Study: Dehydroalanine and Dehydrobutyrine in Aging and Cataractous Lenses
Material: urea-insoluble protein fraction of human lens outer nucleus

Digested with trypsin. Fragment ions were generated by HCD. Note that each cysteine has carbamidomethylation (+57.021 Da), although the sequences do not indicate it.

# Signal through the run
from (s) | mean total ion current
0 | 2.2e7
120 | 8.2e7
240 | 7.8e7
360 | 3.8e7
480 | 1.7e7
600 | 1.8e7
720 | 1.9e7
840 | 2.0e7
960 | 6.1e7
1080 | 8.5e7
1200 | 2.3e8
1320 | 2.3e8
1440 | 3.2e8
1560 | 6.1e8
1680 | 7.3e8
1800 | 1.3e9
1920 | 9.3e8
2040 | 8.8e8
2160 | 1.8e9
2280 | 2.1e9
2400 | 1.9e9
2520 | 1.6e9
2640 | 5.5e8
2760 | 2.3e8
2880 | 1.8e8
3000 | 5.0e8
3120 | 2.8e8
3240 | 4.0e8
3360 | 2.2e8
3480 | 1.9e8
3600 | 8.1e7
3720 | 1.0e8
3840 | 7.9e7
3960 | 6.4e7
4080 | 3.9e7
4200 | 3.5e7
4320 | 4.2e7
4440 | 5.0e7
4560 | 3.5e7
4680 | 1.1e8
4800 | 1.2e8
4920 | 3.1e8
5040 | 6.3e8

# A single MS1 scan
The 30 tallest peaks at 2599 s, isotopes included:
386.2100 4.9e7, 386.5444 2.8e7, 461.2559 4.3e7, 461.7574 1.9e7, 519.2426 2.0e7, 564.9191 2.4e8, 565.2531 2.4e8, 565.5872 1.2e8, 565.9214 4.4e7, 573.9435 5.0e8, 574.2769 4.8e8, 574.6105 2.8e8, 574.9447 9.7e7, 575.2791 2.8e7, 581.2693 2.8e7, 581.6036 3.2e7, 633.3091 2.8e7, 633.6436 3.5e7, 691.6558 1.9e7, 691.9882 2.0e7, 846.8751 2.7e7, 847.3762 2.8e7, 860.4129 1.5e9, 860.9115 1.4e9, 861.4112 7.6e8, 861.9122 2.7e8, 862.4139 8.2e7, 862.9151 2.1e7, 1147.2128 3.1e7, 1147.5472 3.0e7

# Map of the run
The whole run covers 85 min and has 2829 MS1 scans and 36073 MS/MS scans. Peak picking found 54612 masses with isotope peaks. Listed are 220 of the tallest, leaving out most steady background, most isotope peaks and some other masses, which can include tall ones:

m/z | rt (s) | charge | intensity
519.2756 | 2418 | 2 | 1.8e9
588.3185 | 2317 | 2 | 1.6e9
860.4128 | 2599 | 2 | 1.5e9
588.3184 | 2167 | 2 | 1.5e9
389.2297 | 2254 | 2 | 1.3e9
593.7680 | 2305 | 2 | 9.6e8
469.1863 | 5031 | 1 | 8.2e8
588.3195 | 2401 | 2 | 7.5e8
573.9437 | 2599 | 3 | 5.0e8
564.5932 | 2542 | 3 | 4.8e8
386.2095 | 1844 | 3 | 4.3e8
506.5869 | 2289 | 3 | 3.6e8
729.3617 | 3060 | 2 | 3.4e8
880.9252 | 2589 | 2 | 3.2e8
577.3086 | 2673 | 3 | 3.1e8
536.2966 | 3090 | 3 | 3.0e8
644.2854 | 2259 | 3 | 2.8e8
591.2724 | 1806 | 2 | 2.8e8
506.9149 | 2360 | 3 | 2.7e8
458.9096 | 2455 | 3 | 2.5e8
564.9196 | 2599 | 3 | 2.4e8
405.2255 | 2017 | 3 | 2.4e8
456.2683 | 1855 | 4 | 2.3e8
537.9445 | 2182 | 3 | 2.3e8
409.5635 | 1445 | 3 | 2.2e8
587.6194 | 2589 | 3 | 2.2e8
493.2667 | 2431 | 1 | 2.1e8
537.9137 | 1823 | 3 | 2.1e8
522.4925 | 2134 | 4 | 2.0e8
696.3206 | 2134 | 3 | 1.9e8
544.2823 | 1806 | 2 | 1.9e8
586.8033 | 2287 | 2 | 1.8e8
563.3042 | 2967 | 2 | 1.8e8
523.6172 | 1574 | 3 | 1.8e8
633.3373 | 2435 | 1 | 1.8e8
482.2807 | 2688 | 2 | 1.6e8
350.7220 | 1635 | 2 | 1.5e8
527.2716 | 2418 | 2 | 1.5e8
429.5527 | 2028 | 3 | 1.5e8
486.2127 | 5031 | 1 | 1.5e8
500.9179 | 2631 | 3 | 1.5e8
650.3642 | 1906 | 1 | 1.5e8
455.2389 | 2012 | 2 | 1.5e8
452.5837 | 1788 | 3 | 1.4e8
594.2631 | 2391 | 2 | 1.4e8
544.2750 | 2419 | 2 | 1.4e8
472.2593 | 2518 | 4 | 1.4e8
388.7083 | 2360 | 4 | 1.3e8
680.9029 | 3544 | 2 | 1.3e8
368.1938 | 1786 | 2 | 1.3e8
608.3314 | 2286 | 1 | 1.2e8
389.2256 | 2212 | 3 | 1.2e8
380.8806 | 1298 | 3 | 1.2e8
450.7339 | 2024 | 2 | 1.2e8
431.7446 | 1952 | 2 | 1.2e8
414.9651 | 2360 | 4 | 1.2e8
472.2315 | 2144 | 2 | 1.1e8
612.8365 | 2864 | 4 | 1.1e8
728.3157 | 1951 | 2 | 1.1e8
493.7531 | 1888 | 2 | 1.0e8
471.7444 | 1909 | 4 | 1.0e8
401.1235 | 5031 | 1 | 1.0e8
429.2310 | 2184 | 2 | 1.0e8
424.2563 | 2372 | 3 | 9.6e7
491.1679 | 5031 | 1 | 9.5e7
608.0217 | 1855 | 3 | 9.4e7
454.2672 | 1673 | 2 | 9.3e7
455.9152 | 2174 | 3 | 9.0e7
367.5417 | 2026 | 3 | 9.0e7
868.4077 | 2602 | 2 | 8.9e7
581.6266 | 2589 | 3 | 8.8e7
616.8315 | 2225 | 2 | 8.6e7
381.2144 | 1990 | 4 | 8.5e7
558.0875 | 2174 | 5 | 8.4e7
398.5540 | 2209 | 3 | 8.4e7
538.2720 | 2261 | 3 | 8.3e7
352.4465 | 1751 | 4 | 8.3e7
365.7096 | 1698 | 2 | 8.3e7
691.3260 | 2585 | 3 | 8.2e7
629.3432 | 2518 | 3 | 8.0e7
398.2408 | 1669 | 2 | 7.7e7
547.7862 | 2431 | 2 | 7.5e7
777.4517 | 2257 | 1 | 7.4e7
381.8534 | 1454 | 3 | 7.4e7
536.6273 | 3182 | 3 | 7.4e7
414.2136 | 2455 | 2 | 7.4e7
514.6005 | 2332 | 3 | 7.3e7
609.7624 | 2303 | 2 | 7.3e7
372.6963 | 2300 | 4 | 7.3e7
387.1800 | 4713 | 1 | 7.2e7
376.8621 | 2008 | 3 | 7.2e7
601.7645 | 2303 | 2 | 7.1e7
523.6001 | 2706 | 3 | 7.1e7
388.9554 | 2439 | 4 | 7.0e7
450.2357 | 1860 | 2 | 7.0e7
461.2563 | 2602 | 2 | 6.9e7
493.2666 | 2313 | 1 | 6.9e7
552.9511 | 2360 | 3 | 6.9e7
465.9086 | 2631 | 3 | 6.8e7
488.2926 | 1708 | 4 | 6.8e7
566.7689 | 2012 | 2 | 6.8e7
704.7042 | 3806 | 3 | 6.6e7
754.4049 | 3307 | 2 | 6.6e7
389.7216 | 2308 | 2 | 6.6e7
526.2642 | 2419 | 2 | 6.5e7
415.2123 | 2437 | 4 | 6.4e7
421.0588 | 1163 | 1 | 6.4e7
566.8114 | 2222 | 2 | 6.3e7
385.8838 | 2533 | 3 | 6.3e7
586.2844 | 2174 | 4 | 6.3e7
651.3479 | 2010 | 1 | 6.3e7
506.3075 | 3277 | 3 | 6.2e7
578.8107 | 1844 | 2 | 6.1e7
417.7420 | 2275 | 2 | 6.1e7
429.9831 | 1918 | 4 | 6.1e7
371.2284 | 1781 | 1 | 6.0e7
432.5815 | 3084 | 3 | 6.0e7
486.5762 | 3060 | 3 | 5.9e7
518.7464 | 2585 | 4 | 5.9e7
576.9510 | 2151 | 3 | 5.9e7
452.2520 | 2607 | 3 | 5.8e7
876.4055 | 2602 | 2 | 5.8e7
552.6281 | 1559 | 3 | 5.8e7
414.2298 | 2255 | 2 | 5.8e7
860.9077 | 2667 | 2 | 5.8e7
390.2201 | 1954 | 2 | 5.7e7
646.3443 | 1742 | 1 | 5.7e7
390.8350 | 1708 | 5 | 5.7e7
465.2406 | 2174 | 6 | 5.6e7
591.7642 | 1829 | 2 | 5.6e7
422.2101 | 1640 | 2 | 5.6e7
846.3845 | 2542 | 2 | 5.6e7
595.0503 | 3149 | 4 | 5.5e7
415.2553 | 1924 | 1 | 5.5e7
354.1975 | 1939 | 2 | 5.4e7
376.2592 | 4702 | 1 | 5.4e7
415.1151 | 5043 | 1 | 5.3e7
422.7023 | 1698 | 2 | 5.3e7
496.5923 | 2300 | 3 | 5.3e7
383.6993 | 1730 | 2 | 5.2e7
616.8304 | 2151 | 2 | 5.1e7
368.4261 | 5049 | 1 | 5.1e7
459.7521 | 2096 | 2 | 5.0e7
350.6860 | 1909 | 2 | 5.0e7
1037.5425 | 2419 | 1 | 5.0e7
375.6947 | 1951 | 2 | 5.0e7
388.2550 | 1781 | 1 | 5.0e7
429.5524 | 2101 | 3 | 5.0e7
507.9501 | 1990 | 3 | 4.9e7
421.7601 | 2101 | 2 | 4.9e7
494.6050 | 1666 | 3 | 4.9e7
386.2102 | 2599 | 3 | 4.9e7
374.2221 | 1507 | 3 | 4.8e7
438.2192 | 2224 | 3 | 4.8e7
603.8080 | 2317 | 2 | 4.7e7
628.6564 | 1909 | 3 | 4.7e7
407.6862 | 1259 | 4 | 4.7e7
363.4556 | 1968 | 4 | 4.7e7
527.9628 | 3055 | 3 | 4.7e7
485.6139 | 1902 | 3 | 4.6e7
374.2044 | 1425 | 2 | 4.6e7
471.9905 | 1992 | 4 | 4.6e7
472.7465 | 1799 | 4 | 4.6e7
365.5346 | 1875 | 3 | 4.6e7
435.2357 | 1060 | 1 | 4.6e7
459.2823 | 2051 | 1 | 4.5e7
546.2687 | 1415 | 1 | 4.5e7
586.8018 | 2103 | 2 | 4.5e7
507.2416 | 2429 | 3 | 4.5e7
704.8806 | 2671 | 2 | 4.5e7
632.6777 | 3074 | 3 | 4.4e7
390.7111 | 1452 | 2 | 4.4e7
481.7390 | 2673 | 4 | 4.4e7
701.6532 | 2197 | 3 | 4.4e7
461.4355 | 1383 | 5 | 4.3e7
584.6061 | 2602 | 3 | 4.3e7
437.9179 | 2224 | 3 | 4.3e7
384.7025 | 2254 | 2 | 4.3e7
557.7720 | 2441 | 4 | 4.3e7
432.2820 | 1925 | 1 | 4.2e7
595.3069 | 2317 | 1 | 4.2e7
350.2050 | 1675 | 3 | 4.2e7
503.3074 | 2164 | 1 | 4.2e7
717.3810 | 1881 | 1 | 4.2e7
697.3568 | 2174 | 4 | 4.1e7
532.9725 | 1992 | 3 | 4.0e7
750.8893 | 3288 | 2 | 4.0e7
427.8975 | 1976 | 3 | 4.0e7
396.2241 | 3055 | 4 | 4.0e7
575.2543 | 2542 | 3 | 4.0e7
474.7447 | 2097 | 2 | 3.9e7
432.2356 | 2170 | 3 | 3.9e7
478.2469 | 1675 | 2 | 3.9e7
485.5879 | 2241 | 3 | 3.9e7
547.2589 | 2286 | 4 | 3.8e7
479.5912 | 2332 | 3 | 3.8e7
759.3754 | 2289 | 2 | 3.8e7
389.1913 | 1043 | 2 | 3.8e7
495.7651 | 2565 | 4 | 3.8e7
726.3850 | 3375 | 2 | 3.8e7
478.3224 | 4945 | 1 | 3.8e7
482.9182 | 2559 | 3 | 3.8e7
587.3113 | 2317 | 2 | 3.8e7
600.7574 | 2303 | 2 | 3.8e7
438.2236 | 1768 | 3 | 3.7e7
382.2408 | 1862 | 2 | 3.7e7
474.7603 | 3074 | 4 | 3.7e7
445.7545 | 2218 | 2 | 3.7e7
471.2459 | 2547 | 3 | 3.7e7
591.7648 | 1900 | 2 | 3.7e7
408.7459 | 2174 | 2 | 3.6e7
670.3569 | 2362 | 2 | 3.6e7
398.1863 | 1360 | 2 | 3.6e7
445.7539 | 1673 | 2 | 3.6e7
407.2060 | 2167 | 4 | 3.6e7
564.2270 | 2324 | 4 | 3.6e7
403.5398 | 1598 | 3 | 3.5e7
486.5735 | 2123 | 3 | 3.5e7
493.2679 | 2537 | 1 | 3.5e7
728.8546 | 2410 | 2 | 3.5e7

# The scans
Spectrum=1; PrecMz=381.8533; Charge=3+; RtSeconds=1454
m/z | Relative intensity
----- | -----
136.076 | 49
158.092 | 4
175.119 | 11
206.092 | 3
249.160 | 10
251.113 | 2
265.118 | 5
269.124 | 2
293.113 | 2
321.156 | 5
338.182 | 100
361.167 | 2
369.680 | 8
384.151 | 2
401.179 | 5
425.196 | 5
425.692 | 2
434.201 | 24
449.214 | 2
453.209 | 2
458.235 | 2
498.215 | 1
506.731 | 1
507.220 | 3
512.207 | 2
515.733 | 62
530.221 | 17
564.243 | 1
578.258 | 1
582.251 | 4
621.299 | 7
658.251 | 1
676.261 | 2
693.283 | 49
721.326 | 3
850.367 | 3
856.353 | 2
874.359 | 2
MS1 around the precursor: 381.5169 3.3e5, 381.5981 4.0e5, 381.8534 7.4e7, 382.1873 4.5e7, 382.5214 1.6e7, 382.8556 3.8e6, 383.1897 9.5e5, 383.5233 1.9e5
Peptide: LYEREDYR (high, 99%)
Protein: Gamma-crystallin D (CRYGD, P07320)
Peak labels: y2 (338.182); y7++ (515.733); imm. Y (136.076); y6++ (434.201); ERED internal (530.221); y1 (175.119); a2 (249.160); y5++ (369.680); y2-NH3 (321.156); YE-CO internal (265.118); y6-H2O++ (425.196); RED internal (401.179); y1-NH3 (158.092); y4 (582.251); y6-NH3 (850.367); y5-NH3 (721.326); y7-NH3++ (507.220); YE internal (293.113); YER internal (449.214); y3 (453.209); y6-NH3++ (425.692); y5-NH3++ (361.167); y7-H2O++ (506.731); y4-H2O (564.243); YERE internal (578.258)

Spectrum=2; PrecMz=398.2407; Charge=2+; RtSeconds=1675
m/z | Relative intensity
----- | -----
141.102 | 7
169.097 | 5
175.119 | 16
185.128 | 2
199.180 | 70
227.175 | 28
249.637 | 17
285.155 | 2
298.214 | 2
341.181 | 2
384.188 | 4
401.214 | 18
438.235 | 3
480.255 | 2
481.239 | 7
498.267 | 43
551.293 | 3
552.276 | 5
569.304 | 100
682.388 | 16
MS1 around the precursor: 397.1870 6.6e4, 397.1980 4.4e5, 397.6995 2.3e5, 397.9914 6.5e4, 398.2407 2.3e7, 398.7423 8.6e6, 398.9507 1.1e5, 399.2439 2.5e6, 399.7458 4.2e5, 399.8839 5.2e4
Peptide: IIAPPER (high, 99%)
Protein: Actin, cytoplasmic 2 (ACTG1, P63261) (or a close relative)
Peak labels: y5 (569.304); a2 (199.180); y4 (498.267); b2 (227.175); y3 (401.214); y4++ (249.637); y1 (175.119); y6 (682.388); AP-CO internal (141.102); y4-NH3 (481.239); AP internal (169.097); y5-NH3 (552.276); y3-NH3 (384.188); y5-H2O (551.293); b3 (298.214); y4-H2O (480.255); y5++ (285.155); IA internal (185.128)

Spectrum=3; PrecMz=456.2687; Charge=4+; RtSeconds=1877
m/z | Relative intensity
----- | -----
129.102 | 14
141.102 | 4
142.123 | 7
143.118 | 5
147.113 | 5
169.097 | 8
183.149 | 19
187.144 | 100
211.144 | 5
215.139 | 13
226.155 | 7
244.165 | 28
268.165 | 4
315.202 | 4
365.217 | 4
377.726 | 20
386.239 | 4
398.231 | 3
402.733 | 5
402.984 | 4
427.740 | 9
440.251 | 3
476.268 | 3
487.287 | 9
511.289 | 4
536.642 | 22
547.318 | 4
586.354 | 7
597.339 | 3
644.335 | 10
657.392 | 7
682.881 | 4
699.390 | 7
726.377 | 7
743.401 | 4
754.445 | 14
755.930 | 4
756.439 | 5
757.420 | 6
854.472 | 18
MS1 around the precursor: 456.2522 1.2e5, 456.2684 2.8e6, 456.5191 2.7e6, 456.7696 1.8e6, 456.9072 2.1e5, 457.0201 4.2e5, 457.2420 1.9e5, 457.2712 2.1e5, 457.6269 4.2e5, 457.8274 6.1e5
Peptide: TIPITREEKPAVTAAPK (high, 99%)
Protein: Alpha-crystallin B chain (CRYAB, P02511)
Peak labels: a2 (187.144); y2 (244.165); y15+++ (536.642); y8++ (377.726); IP-CO internal (183.149); y1-H2O (129.102); y8 (754.445); b2 (215.139); y5 (487.287); PA internal (169.097); y7 (657.392); y6 (586.354); y13++ (699.390); PITREE internal (726.377); y2-H2O (226.155); y1 (147.113); y15++++ (402.733); IP internal (211.144); y3 (315.202); PAVTAA internal (511.289); y15++++ iso1 (402.984); PA-CO internal (141.102); y14++ (755.930); y4 (386.239); PAV internal (268.165); PAVTA internal (440.251)

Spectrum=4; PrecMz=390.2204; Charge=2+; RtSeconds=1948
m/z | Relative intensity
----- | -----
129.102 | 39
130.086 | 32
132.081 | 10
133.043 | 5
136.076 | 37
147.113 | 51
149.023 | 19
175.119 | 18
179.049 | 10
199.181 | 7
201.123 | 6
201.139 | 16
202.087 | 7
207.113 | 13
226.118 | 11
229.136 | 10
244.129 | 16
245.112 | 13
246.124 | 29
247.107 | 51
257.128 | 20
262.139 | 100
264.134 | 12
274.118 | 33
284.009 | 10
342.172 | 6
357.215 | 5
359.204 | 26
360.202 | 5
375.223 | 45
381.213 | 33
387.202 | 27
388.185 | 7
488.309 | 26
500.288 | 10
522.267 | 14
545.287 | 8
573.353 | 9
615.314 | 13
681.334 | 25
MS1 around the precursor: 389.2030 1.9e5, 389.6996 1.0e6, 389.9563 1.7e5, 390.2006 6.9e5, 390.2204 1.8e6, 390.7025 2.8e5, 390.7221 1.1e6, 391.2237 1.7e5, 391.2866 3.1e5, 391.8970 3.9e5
Peptide: IAYGLDK (very low, 20%); alternatively LAYGLDK (very low, 20%)
Leucine and isoleucine cannot be told apart here.
Protein: Heat shock cognate 71 kDa protein (HSPA8, P11142) (or a close relative), if the peptide is right
Peak labels, taking the likeliest candidate: y2 (262.139); y1 (147.113); y3 (375.223); y1-H2O (129.102); imm. Y (136.076); parent-H2O++ (381.213); y1-NH3 (130.086); b4-H2O (387.202); y2-H2O (244.129); b6-H2O (615.314); y2-NH3 (245.112); b5-H2O (500.288); y3-H2O (357.215)

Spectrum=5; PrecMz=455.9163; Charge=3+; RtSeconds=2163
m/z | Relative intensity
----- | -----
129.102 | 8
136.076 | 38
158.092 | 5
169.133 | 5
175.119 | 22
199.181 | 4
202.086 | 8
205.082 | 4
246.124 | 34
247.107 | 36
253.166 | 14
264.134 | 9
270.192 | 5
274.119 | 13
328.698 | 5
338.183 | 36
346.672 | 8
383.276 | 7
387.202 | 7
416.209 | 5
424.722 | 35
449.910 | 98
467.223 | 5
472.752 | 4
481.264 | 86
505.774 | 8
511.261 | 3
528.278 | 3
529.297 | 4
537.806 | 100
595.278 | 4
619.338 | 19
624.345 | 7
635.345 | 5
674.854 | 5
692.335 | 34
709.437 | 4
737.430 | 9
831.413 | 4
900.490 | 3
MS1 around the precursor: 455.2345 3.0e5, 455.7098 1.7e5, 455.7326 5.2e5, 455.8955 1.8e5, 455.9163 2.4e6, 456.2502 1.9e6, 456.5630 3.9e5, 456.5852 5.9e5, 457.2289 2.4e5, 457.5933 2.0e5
Peptide: QYLLRPQEYR (high, 99%)
Protein: Gamma-crystallin C (CRYGC, P07315)
Peak labels: y8++ (537.806); parent-H2O+++ (449.910); y7++ (481.264); imm. Y (136.076); y2 (338.183); y6++ (424.722); y5 (692.335); y1 (175.119); y9++ (619.338); b2-H2O (274.119); a2 (264.134); b8-H2O++ (505.774); y5++ (346.672); LLR internal (383.276); b3-H2O (387.202); y6-NH3++ (416.209); b5-H2O++ (328.698); y1-NH3 (158.092); y3 (467.223); LR internal (270.192); y4 (595.278); y7-NH3++ (472.752); y6-NH3 (831.413); y8-NH3++ (529.297); RPQE internal (511.261)

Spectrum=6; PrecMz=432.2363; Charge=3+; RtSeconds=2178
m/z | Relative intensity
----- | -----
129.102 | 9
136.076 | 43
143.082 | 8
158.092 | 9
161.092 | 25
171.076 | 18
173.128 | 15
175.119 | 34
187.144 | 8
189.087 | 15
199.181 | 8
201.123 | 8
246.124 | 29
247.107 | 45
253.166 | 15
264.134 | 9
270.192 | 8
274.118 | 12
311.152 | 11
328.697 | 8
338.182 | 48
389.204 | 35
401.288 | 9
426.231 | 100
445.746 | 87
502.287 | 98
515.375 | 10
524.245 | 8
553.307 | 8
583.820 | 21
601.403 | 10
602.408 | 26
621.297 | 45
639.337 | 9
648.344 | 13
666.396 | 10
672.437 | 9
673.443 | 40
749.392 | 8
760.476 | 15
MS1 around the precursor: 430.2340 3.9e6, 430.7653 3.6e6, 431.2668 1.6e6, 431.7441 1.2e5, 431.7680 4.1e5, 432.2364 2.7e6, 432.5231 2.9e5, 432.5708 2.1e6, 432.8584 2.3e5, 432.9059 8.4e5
Peptide: QYLLRPGEYR (high, 99%)
Protein: Gamma-crystallin B (CRYGB, P07316)
Peak labels: parent-H2O+++ (426.231); y8++ (502.287); y7++ (445.746); y2 (338.182); y5 (621.297); imm. Y (136.076); y6++ (389.204); y1 (175.119); y9++ (583.820); b2-H2O (274.118); y5++ (311.152); a2 (264.134); y1-NH3 (158.092); b5-H2O++ (328.697); y4 (524.245); LR internal (270.192)

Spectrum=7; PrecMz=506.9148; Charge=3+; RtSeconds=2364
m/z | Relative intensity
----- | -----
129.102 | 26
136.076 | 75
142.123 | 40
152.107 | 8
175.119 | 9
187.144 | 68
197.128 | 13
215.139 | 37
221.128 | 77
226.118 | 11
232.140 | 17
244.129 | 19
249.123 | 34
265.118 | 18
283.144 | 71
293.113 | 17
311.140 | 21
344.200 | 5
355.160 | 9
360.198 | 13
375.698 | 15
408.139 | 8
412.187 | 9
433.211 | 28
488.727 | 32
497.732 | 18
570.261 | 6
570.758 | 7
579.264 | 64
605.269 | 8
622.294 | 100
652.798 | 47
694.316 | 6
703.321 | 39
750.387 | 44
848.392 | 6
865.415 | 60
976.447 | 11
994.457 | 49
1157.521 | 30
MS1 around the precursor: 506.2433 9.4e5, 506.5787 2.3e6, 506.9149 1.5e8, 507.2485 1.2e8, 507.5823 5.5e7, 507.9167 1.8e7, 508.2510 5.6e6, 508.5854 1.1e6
Peptide: ITFYEDKN[Deamidated]FQGR (fairly high, 85%); alternatively ITFYEDKNFQ[Deamidated]GR (very low, 5%)
Too few site-determining ions to place the modification firmly.
Protein: Gamma-crystallin S (CRYGS, P22914)
Peak labels, taking the likeliest candidate: y5 (622.294); TF-CO internal (221.128); imm. Y (136.076); FY-CO internal (283.144); a2 (187.144); y9++ (579.264); y7 (865.415); y8 (994.457); y10++ (652.798); y6 (750.387); y11++ (703.321); b2 (215.139); TF internal (249.123); y8-H2O++ (488.727); y9 (1157.521); y7++ (433.211); FY internal (311.140); DK internal (244.129); y8++ (497.732); YE-CO internal (265.118); y2 (232.140); YE internal (293.113); y6++ (375.698); y3 (360.198); b2-H2O (197.128); y8-H2O (976.447); TFY internal (412.187); y1 (175.119); y5-NH3 (605.269); YED internal (408.139); y9-H2O++ iso1 (570.758); y9-H2O++ (570.261); y11-H2O++ (694.316); y7-NH3 (848.392); b3-H2O (344.200)

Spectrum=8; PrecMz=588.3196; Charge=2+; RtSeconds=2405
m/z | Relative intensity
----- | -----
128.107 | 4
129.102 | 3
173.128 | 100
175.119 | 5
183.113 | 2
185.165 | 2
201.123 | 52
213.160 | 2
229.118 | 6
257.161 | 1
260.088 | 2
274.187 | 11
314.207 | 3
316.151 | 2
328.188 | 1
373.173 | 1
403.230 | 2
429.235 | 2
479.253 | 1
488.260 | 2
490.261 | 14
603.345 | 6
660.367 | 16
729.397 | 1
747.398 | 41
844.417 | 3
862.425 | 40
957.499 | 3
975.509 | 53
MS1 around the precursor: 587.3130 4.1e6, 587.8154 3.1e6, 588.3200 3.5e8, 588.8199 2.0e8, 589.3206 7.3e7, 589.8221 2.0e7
Peptide: TVLDSGISEVR (high, 99%)
Protein: Alpha-crystallin A chain (CRYAA, P02489)
Peak labels: a2 (173.128); y9 (975.509); b2 (201.123); y7 (747.398); y8 (862.425); y6 (660.367); y4 (490.261); y2 (274.187); LD internal (229.118); y5 (603.345); y1 (175.119); y9-H2O (957.499); y8-H2O (844.417); b3 (314.207); LDS internal (316.151); b2-H2O (183.113); y3 (403.230); b4 (429.235); VL-CO internal (185.165); VL internal (213.160); y9++ (488.260); DSG internal (260.088); y2-NH3 (257.161); LDSG internal (373.173); VLD internal (328.188); y9-H2O++ (479.253)

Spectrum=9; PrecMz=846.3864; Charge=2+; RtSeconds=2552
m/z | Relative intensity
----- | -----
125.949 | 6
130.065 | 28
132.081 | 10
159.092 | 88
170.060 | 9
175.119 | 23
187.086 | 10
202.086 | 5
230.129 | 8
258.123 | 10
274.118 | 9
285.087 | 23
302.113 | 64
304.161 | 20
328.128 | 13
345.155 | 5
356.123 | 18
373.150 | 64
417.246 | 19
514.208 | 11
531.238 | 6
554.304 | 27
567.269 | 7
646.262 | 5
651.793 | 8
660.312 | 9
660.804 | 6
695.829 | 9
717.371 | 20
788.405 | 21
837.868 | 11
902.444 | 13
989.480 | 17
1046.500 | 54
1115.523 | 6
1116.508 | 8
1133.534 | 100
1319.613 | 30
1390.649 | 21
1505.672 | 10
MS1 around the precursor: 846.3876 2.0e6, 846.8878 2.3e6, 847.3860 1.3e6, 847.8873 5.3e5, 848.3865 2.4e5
Peptide: WDAWSGSNAYHIER (high, 99%)
Protein: Beta-crystallin A3 (CRYBA1, P05813)
Peak labels: y10 (1133.534); imm. W (159.092); b3 (373.150); b2 (302.113); y9 (1046.500); y11 (1319.613); y4 (554.304); y1 (175.119); y6 (788.405); y12 (1390.649); y2 (304.161); y5 (717.371); y3 (417.246); y8 (989.480); y7 (902.444); parent-NH3++ (837.868); y13 (1505.672); AW internal (258.123); y12++ (695.829); y11++ (660.312); a2 (274.118); AW-CO internal (230.129); y11-NH3++ (651.793); y10-NH3 (1116.508); y10++ (567.269); y10-H2O (1115.523); a3 (345.155); b5 (646.262)

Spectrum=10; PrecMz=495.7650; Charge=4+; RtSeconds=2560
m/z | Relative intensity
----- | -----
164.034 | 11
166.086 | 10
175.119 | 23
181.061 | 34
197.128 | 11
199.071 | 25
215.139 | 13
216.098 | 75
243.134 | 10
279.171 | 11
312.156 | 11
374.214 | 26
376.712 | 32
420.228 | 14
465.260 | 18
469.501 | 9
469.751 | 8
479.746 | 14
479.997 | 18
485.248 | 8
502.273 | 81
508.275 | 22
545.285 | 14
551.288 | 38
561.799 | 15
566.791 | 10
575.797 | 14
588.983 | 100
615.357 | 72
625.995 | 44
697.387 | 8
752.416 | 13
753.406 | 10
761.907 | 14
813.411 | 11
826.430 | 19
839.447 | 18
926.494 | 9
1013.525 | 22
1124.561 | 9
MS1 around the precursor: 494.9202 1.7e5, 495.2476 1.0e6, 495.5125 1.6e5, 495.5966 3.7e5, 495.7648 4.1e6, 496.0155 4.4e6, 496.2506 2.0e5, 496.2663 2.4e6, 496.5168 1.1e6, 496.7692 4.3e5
Peptide: SQLEEGREVLSHLQAQR (high, 99%)
Protein: Filensin (BFSP1, Q12934)
Peak labels: y15+++ (588.983); y4 (502.273); b2 (216.098); y5 (615.357); y14+++ (551.288); y6++ (376.712); y3 (374.214); b2-NH3 (199.071); y1 (175.119); y13+++ (508.275); y14++ (826.430); y12+++ (465.260); y7 (839.447); y13++ (761.907); y7++ (420.228); y6 (752.416); LE-CO internal (215.139); b3-NH3 (312.156); LE internal (243.134); b10-NH3 (1124.561); y12++ (697.387); y4-NH3 (485.248)

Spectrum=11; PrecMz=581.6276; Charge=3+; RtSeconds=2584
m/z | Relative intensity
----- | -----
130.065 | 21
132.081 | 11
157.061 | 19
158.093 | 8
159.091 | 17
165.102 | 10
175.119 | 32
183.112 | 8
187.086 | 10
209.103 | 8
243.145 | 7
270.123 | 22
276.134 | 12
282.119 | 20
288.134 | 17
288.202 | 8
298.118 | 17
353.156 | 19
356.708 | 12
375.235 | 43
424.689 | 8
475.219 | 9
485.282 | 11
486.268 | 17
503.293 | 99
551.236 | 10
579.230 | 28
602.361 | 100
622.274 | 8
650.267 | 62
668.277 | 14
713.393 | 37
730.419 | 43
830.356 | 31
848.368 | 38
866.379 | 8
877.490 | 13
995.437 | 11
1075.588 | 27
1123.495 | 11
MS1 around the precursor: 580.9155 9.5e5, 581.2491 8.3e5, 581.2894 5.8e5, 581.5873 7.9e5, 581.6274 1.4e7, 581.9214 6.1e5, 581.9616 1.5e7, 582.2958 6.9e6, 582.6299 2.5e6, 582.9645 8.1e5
Peptide: EWGSHAPTFQVQSIR (high, 99%)
Protein: Beta-crystallin A4 (CRYBA4, P53673)
Peak labels: y5 (602.361); y4 (503.293); b6-H2O (650.267); y6 (730.419); y3 (375.235); b8-H2O (848.368); y6-NH3 (713.393); y1 (175.119); b5-H2O (579.230); y9 (1075.588); GSH internal (282.119); GSHA internal (353.156); imm. W (159.091); b2-H2O (298.118); y4-NH3 (486.268); a2 (288.134); b6 (668.277); y7 (877.490); y6-H2O++ (356.708); FQ internal (276.134); b10-H2O (1123.495); b9-H2O (995.437); y4-H2O (485.282); b8-H2O++ (424.689); y1-NH3 (158.093); HA internal (209.103); y2 (288.202); b8 (866.379); y4-H2O++ (243.145)

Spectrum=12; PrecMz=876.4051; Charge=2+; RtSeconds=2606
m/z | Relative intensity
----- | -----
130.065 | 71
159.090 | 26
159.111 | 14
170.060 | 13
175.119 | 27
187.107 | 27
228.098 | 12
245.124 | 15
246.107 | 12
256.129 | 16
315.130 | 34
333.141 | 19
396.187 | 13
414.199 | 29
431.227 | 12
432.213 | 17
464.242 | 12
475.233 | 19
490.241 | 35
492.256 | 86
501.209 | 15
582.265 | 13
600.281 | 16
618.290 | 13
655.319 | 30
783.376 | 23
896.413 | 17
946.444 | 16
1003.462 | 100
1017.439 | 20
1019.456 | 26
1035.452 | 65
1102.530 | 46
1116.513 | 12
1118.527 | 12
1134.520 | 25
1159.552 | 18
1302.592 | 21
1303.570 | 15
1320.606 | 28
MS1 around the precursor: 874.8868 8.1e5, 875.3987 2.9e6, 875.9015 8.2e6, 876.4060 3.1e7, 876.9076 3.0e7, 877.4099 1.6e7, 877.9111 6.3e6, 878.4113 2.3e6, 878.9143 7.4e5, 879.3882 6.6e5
Peptide: VSSGTW[Dioxidation]VGYQYPGYR (very low, 30%)
Protein: Beta-crystallin B1 (CRYBB1, P53674), if the peptide is right
Peak labels: y8 (1003.462); y4 (492.256); y9 (1102.530); y5 (655.319); b5-H2O (414.199); y10 (1320.606); y1 (175.119); b2 (187.107); imm. W (159.090); y6 (783.376); y4-NH3 (475.233); SSGT internal (333.141); b5 (432.213); b3-H2O (256.129); y7 (946.444); y10-NH3 (1303.570); a2 (159.111); SGT-H2O internal (228.098); SGT internal (246.107)

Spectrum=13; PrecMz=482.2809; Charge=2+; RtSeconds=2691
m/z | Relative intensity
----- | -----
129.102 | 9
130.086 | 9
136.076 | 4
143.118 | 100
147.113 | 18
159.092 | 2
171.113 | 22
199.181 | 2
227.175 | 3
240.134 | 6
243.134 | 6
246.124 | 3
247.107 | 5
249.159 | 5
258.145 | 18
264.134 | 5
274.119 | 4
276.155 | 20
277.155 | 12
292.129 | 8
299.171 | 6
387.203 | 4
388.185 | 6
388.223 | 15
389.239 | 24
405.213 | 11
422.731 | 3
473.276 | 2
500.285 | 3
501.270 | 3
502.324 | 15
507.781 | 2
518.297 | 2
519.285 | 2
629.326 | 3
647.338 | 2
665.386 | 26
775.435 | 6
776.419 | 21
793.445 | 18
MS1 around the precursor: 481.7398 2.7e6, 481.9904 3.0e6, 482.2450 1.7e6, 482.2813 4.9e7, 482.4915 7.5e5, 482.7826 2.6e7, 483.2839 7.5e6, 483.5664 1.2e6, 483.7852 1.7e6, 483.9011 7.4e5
Peptide: GLQYLLEK (high, 99%)
Protein: Beta-crystallin B2 (CRYBB2, P43320)
Peak labels: a2 (143.118); y5 (665.386); y3 (389.239); b2 (171.113); y6-NH3 (776.419); y2 (276.155); y6 (793.445); y1 (147.113); y2-H2O (258.145); y4 (502.324); y6-H2O++ (388.223); YL internal (277.155); LQY internal (405.213); y1-NH3 (130.086); y1-H2O (129.102); QY internal (292.129); y6-H2O (775.435); b3 (299.171); LE internal (243.134); YL-CO internal (249.159); QY-CO internal (264.134); imm. Y (136.076); LL internal (227.175); LQYL internal (518.297); LL-CO internal (199.181); parent-H2O++ (473.276); YLLE internal (519.285)

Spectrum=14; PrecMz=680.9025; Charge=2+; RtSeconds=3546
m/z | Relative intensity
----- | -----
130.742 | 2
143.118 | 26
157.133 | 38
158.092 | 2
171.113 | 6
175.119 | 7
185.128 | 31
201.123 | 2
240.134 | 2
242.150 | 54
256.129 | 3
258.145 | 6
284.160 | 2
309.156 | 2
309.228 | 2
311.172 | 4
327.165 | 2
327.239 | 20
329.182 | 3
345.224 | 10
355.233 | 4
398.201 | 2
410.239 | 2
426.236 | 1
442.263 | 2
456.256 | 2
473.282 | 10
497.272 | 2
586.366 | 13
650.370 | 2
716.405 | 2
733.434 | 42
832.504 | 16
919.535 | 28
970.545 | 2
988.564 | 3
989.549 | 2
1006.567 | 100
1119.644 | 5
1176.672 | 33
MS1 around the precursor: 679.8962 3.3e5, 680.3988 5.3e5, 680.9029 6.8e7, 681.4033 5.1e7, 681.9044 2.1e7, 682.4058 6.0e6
Peptide: ALGISSVFLQGLR (high, 99%)
Protein: Phakinin (BFSP2, Q13515)
Peak labels: y9 (1006.567); b3 (242.150); y6 (733.434); a2 (157.133); y11 (1176.672); b2 (185.128); y8 (919.535); LG-CO internal (143.118); a4 (327.239); y7 (832.504); y5 (586.366); y3 (345.224); y4 (473.282); y1 (175.119); LG internal (171.113); GIS internal (258.145); y10 (1119.644); b4 (355.233); y9-H2O (988.564); y4-NH3 (456.256); y9-NH3 (989.549); b5 (442.263); GIS-H2O internal (240.134); IS internal (201.123); y1-NH3 (158.092); y6-NH3 (716.405)

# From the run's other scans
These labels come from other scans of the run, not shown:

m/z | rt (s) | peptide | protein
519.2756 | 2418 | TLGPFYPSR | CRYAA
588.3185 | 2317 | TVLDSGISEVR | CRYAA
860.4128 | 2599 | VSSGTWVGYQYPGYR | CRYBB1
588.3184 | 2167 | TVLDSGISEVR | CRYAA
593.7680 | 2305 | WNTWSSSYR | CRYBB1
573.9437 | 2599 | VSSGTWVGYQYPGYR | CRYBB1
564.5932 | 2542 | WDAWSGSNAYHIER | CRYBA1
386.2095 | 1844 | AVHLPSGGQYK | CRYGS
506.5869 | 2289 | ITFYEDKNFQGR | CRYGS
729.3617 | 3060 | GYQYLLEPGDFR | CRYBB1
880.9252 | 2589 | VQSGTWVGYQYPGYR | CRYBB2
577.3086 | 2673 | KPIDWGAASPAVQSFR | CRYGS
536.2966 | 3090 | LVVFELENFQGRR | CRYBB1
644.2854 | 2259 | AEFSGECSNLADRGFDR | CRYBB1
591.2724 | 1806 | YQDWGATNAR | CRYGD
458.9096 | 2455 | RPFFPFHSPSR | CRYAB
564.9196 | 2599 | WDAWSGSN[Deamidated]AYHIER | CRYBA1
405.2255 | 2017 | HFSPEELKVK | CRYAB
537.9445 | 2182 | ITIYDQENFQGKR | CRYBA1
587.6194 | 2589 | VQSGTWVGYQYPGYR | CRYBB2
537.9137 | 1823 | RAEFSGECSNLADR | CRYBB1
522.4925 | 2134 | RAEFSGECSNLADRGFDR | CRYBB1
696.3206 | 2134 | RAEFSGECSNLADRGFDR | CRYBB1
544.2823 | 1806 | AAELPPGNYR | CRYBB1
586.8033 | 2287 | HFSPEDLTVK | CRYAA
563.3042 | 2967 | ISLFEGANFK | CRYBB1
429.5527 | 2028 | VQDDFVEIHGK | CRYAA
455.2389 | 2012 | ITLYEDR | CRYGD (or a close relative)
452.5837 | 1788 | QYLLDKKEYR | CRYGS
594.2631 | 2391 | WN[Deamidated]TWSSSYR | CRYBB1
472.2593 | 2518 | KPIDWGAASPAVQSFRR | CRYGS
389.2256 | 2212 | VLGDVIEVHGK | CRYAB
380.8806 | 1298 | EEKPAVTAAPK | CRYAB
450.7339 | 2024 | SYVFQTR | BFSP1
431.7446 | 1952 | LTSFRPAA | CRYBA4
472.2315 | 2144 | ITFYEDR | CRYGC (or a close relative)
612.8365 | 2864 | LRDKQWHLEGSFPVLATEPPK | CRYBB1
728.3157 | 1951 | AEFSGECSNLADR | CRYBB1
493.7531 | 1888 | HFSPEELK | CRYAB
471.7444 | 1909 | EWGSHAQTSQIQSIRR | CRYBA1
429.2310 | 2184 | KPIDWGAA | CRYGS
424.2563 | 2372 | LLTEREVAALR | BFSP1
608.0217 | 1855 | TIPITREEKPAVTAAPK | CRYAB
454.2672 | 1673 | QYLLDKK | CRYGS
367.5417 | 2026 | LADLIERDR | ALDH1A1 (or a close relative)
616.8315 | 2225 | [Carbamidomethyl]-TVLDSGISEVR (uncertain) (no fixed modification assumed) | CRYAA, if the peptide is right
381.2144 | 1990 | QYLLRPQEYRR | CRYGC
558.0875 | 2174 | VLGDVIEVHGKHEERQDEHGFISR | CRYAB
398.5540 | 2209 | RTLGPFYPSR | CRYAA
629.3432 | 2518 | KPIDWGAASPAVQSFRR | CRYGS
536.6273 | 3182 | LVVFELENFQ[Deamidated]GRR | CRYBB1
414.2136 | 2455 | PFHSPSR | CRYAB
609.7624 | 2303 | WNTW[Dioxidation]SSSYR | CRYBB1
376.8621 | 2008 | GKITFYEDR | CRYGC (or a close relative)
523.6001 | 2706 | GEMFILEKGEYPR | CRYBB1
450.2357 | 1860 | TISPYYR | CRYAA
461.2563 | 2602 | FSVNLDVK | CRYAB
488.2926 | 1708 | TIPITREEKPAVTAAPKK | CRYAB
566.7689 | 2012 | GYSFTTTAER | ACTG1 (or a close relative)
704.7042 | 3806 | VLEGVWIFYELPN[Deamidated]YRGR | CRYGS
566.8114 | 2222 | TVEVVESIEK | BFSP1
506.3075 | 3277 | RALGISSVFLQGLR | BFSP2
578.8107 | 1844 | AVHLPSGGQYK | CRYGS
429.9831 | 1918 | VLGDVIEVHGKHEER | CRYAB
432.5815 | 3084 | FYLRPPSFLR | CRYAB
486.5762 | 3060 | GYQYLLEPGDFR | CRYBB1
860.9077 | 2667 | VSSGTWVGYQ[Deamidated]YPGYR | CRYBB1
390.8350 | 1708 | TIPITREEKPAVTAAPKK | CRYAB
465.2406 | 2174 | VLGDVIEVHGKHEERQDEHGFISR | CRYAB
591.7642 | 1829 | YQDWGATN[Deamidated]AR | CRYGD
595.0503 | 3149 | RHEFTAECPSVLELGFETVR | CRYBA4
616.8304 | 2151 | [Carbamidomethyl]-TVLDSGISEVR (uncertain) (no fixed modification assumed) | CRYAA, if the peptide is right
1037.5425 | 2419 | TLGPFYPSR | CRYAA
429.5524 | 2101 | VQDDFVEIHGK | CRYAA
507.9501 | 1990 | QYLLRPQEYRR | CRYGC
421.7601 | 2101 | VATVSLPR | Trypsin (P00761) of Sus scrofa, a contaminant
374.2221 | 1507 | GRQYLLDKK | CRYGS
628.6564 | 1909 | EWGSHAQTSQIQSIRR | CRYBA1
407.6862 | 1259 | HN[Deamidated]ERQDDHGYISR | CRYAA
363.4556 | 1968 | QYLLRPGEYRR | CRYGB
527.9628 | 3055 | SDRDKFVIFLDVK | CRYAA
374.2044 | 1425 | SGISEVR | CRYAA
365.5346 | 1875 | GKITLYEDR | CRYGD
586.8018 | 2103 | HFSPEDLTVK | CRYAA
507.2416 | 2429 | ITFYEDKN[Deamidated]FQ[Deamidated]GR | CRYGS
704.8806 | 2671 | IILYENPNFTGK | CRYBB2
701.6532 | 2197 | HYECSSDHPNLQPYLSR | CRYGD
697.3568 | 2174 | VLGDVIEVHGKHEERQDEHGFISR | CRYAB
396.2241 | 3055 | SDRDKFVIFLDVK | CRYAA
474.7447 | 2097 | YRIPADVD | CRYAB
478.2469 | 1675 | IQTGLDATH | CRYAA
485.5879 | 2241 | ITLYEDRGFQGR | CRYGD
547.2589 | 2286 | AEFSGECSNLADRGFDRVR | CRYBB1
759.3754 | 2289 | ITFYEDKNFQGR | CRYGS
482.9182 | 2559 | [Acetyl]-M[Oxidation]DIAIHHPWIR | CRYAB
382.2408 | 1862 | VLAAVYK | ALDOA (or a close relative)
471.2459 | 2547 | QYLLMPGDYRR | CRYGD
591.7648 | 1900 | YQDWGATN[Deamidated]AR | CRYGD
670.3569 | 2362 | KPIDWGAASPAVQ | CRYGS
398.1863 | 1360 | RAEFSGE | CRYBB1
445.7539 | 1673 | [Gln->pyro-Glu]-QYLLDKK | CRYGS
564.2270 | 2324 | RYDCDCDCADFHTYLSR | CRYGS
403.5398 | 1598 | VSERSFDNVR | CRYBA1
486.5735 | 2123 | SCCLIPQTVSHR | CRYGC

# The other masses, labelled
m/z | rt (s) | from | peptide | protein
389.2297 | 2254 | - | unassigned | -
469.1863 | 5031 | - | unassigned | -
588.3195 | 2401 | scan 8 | TVLDSGISEVR | CRYAA
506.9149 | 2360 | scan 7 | ITFYEDKN[Deamidated]FQGR (site uncertain) | CRYGS
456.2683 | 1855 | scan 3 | TIPITREEKPAVTAAPK | CRYAB
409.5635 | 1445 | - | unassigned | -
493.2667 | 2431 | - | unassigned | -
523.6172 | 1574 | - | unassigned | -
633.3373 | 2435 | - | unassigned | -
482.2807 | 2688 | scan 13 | GLQYLLEK | CRYBB2
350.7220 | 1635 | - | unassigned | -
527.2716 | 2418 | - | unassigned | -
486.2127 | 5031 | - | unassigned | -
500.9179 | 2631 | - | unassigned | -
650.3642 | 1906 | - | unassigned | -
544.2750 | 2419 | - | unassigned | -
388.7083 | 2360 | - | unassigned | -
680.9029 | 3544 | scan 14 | ALGISSVFLQGLR | BFSP2
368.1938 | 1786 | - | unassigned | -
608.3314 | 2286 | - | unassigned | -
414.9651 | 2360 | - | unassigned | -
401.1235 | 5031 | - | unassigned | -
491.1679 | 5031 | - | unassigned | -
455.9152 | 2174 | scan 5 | QYLLRPQEYR | CRYGC
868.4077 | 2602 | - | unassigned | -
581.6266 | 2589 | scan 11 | EWGSHAPTFQVQSIR | CRYBA4
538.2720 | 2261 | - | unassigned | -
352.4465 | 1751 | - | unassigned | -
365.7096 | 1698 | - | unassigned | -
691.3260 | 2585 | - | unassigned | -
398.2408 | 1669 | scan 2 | IIAPPER | ACTG1 (or a close relative)
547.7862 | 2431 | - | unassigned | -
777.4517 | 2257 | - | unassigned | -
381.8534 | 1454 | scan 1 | LYEREDYR | CRYGD
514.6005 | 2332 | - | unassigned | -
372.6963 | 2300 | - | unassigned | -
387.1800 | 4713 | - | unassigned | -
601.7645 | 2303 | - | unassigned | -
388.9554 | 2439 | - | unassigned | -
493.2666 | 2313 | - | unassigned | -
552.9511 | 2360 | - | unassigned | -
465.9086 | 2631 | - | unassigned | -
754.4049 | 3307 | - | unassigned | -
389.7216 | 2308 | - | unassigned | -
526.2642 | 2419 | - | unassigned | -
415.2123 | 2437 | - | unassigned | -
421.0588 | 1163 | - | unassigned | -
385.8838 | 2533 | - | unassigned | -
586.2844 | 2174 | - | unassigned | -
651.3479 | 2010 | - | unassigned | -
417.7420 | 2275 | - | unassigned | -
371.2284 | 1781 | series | probably an ethoxylated polymer, one of a series with steps of C2H4O | -
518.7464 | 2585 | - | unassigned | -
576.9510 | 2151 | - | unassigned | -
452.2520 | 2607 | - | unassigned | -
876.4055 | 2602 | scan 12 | VSSGTW[Dioxidation]VGYQYPGYR (only a guess) | CRYBB1, if the peptide is right
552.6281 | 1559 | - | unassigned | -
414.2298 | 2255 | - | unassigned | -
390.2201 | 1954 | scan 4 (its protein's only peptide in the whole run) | IAYGLDK (only a guess) | HSPA8 (or a close relative), if the peptide is right (rests on one peptide)
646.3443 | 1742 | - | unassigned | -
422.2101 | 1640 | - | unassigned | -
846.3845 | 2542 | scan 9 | WDAWSGSNAYHIER | CRYBA1
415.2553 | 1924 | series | probably an ethoxylated polymer, one of a series with steps of C2H4O | -
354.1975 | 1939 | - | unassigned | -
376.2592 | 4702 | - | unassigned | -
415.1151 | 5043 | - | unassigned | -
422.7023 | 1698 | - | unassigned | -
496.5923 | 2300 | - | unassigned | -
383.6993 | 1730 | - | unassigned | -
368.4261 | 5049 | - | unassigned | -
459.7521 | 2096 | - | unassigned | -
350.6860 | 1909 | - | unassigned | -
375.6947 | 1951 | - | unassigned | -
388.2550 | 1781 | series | probably an ethoxylated polymer, one of a series with steps of C2H4O | -
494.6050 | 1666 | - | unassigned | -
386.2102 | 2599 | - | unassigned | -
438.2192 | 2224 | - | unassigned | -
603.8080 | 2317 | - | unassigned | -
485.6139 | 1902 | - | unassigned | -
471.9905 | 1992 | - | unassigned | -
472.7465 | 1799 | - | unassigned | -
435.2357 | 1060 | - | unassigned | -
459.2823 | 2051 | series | probably an ethoxylated polymer, one of a series with steps of C2H4O | -
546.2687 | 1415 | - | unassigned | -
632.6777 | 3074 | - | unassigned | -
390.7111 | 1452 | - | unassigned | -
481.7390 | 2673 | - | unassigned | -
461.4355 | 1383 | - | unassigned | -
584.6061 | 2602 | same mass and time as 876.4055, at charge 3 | VSSGTW[Dioxidation]VGYQYPGYR (only a guess) | CRYBB1, if the peptide is right
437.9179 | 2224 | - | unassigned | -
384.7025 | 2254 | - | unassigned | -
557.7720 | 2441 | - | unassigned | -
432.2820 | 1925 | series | probably an ethoxylated polymer, one of a series with steps of C2H4O | -
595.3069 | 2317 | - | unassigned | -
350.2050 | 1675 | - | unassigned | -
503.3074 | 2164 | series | probably an ethoxylated polymer, one of a series with steps of C2H4O | -
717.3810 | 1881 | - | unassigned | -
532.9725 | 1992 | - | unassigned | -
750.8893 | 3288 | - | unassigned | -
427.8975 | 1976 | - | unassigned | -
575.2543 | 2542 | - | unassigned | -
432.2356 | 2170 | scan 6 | QYLLRPGEYR | CRYGB
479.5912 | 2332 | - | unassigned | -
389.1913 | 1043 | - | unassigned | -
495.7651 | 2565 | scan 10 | SQLEEGREVLSHLQAQR | BFSP1
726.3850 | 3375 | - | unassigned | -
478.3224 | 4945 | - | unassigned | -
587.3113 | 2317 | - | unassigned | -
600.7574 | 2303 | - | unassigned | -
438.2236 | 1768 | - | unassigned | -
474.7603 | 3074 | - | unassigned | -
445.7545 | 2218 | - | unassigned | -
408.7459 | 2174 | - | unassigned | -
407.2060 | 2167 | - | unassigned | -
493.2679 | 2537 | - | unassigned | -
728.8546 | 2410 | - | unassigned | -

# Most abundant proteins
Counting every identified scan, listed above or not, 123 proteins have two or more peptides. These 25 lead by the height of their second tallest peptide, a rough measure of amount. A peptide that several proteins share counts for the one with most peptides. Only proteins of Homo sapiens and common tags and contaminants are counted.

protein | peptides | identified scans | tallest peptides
Alpha-crystallin A chain (CRYAA, P02489) | 97 | 735 | 1.8e9 1.6e9 3.1e8
Beta-crystallin B1 (CRYBB1, P53674) | 108 | 1044 | 1.5e9 9.6e8 4.8e8
Gamma-crystallin S (CRYGS, P22914) | 63 | 459 | 4.3e8 3.6e8 3.1e8
Beta-crystallin A3 (CRYBA1, P05813) | 59 | 380 | 5.3e8 3.2e8 2.7e8
Alpha-crystallin B chain (CRYAB, P02511) | 88 | 580 | 2.5e8 2.4e8 2.3e8
Beta-crystallin B2 (CRYBB2, P43320) | 38 | 160 | 3.2e8 1.6e8 4.5e7
Gamma-crystallin D (CRYGD, P07320) | 35 | 187 | 2.8e8 1.5e8 7.4e7
Filensin (BFSP1, Q12934) | 60 | 213 | 1.2e8 9.6e7 6.3e7
Gamma-crystallin C (CRYGC, P07315) | 34 | 143 | 1.1e8 9.0e7 8.5e7
Beta-crystallin A4 (CRYBA4, P53673) | 45 | 186 | 1.2e8 8.8e7 5.5e7
Actin, cytoplasmic 2 (ACTG1, P63261) (or a close relative) | 31 | 67 | 7.7e7 6.8e7 3.1e7
Phakinin (BFSP2, Q13515) | 38 | 116 | 1.3e8 6.2e7 2.2e7
Gamma-crystallin B (CRYGB, P07316) | 13 | 36 | 4.7e7 3.9e7 1.4e7
Keratin, type II cytoskeletal 1 (KRT1, P04264), a common contaminant | 28 | 40 | 2.9e7 2.8e7 6.1e6
Aldehyde dehydrogenase 1A1 (ALDH1A1, P00352) | 30 | 72 | 9.0e7 2.5e7 1.4e7
Beta-crystallin B3 (CRYBB3, P26998) | 10 | 22 | 1.4e7 1.3e7 3.2e6
Phosphoglycerate kinase 1 (PGK1, P00558) | 14 | 20 | 2.0e7 1.3e7 9.6e6
Fructose-bisphosphate aldolase A (ALDOA, P04075) | 9 | 14 | 3.7e7 1.3e7 2.7e6
Ubiquitin carboxyl-terminal hydrolase isozyme L1 (UCHL1, P09936) | 5 | 10 | 4.8e7 1.2e7 4.5e6
Keratin, type I cytoskeletal 9 (KRT9, P35527), a common contaminant | 16 | 24 | 1.6e7 1.1e7 7.3e6
Lengsin (LGSN, Q5TDP6) | 10 | 13 | 1.0e7 1.0e7 7.8e6
Keratin, type II cytoskeletal 2 epidermal (KRT2, P35908), a common contaminant | 23 | 32 | 1.2e7 9.7e6 6.4e6
Glutathione synthetase (GSS, P48637) | 23 | 45 | 2.1e7 9.5e6 5.3e6
Trypsin (P00761, Sus scrofa), a common contaminant | 3 | 9 | 4.9e7 8.0e6 1.3e5
Keratin, type I cytoskeletal 10 (KRT10, P13645), a common contaminant | 15 | 22 | 7.7e6 6.9e6 6.9e6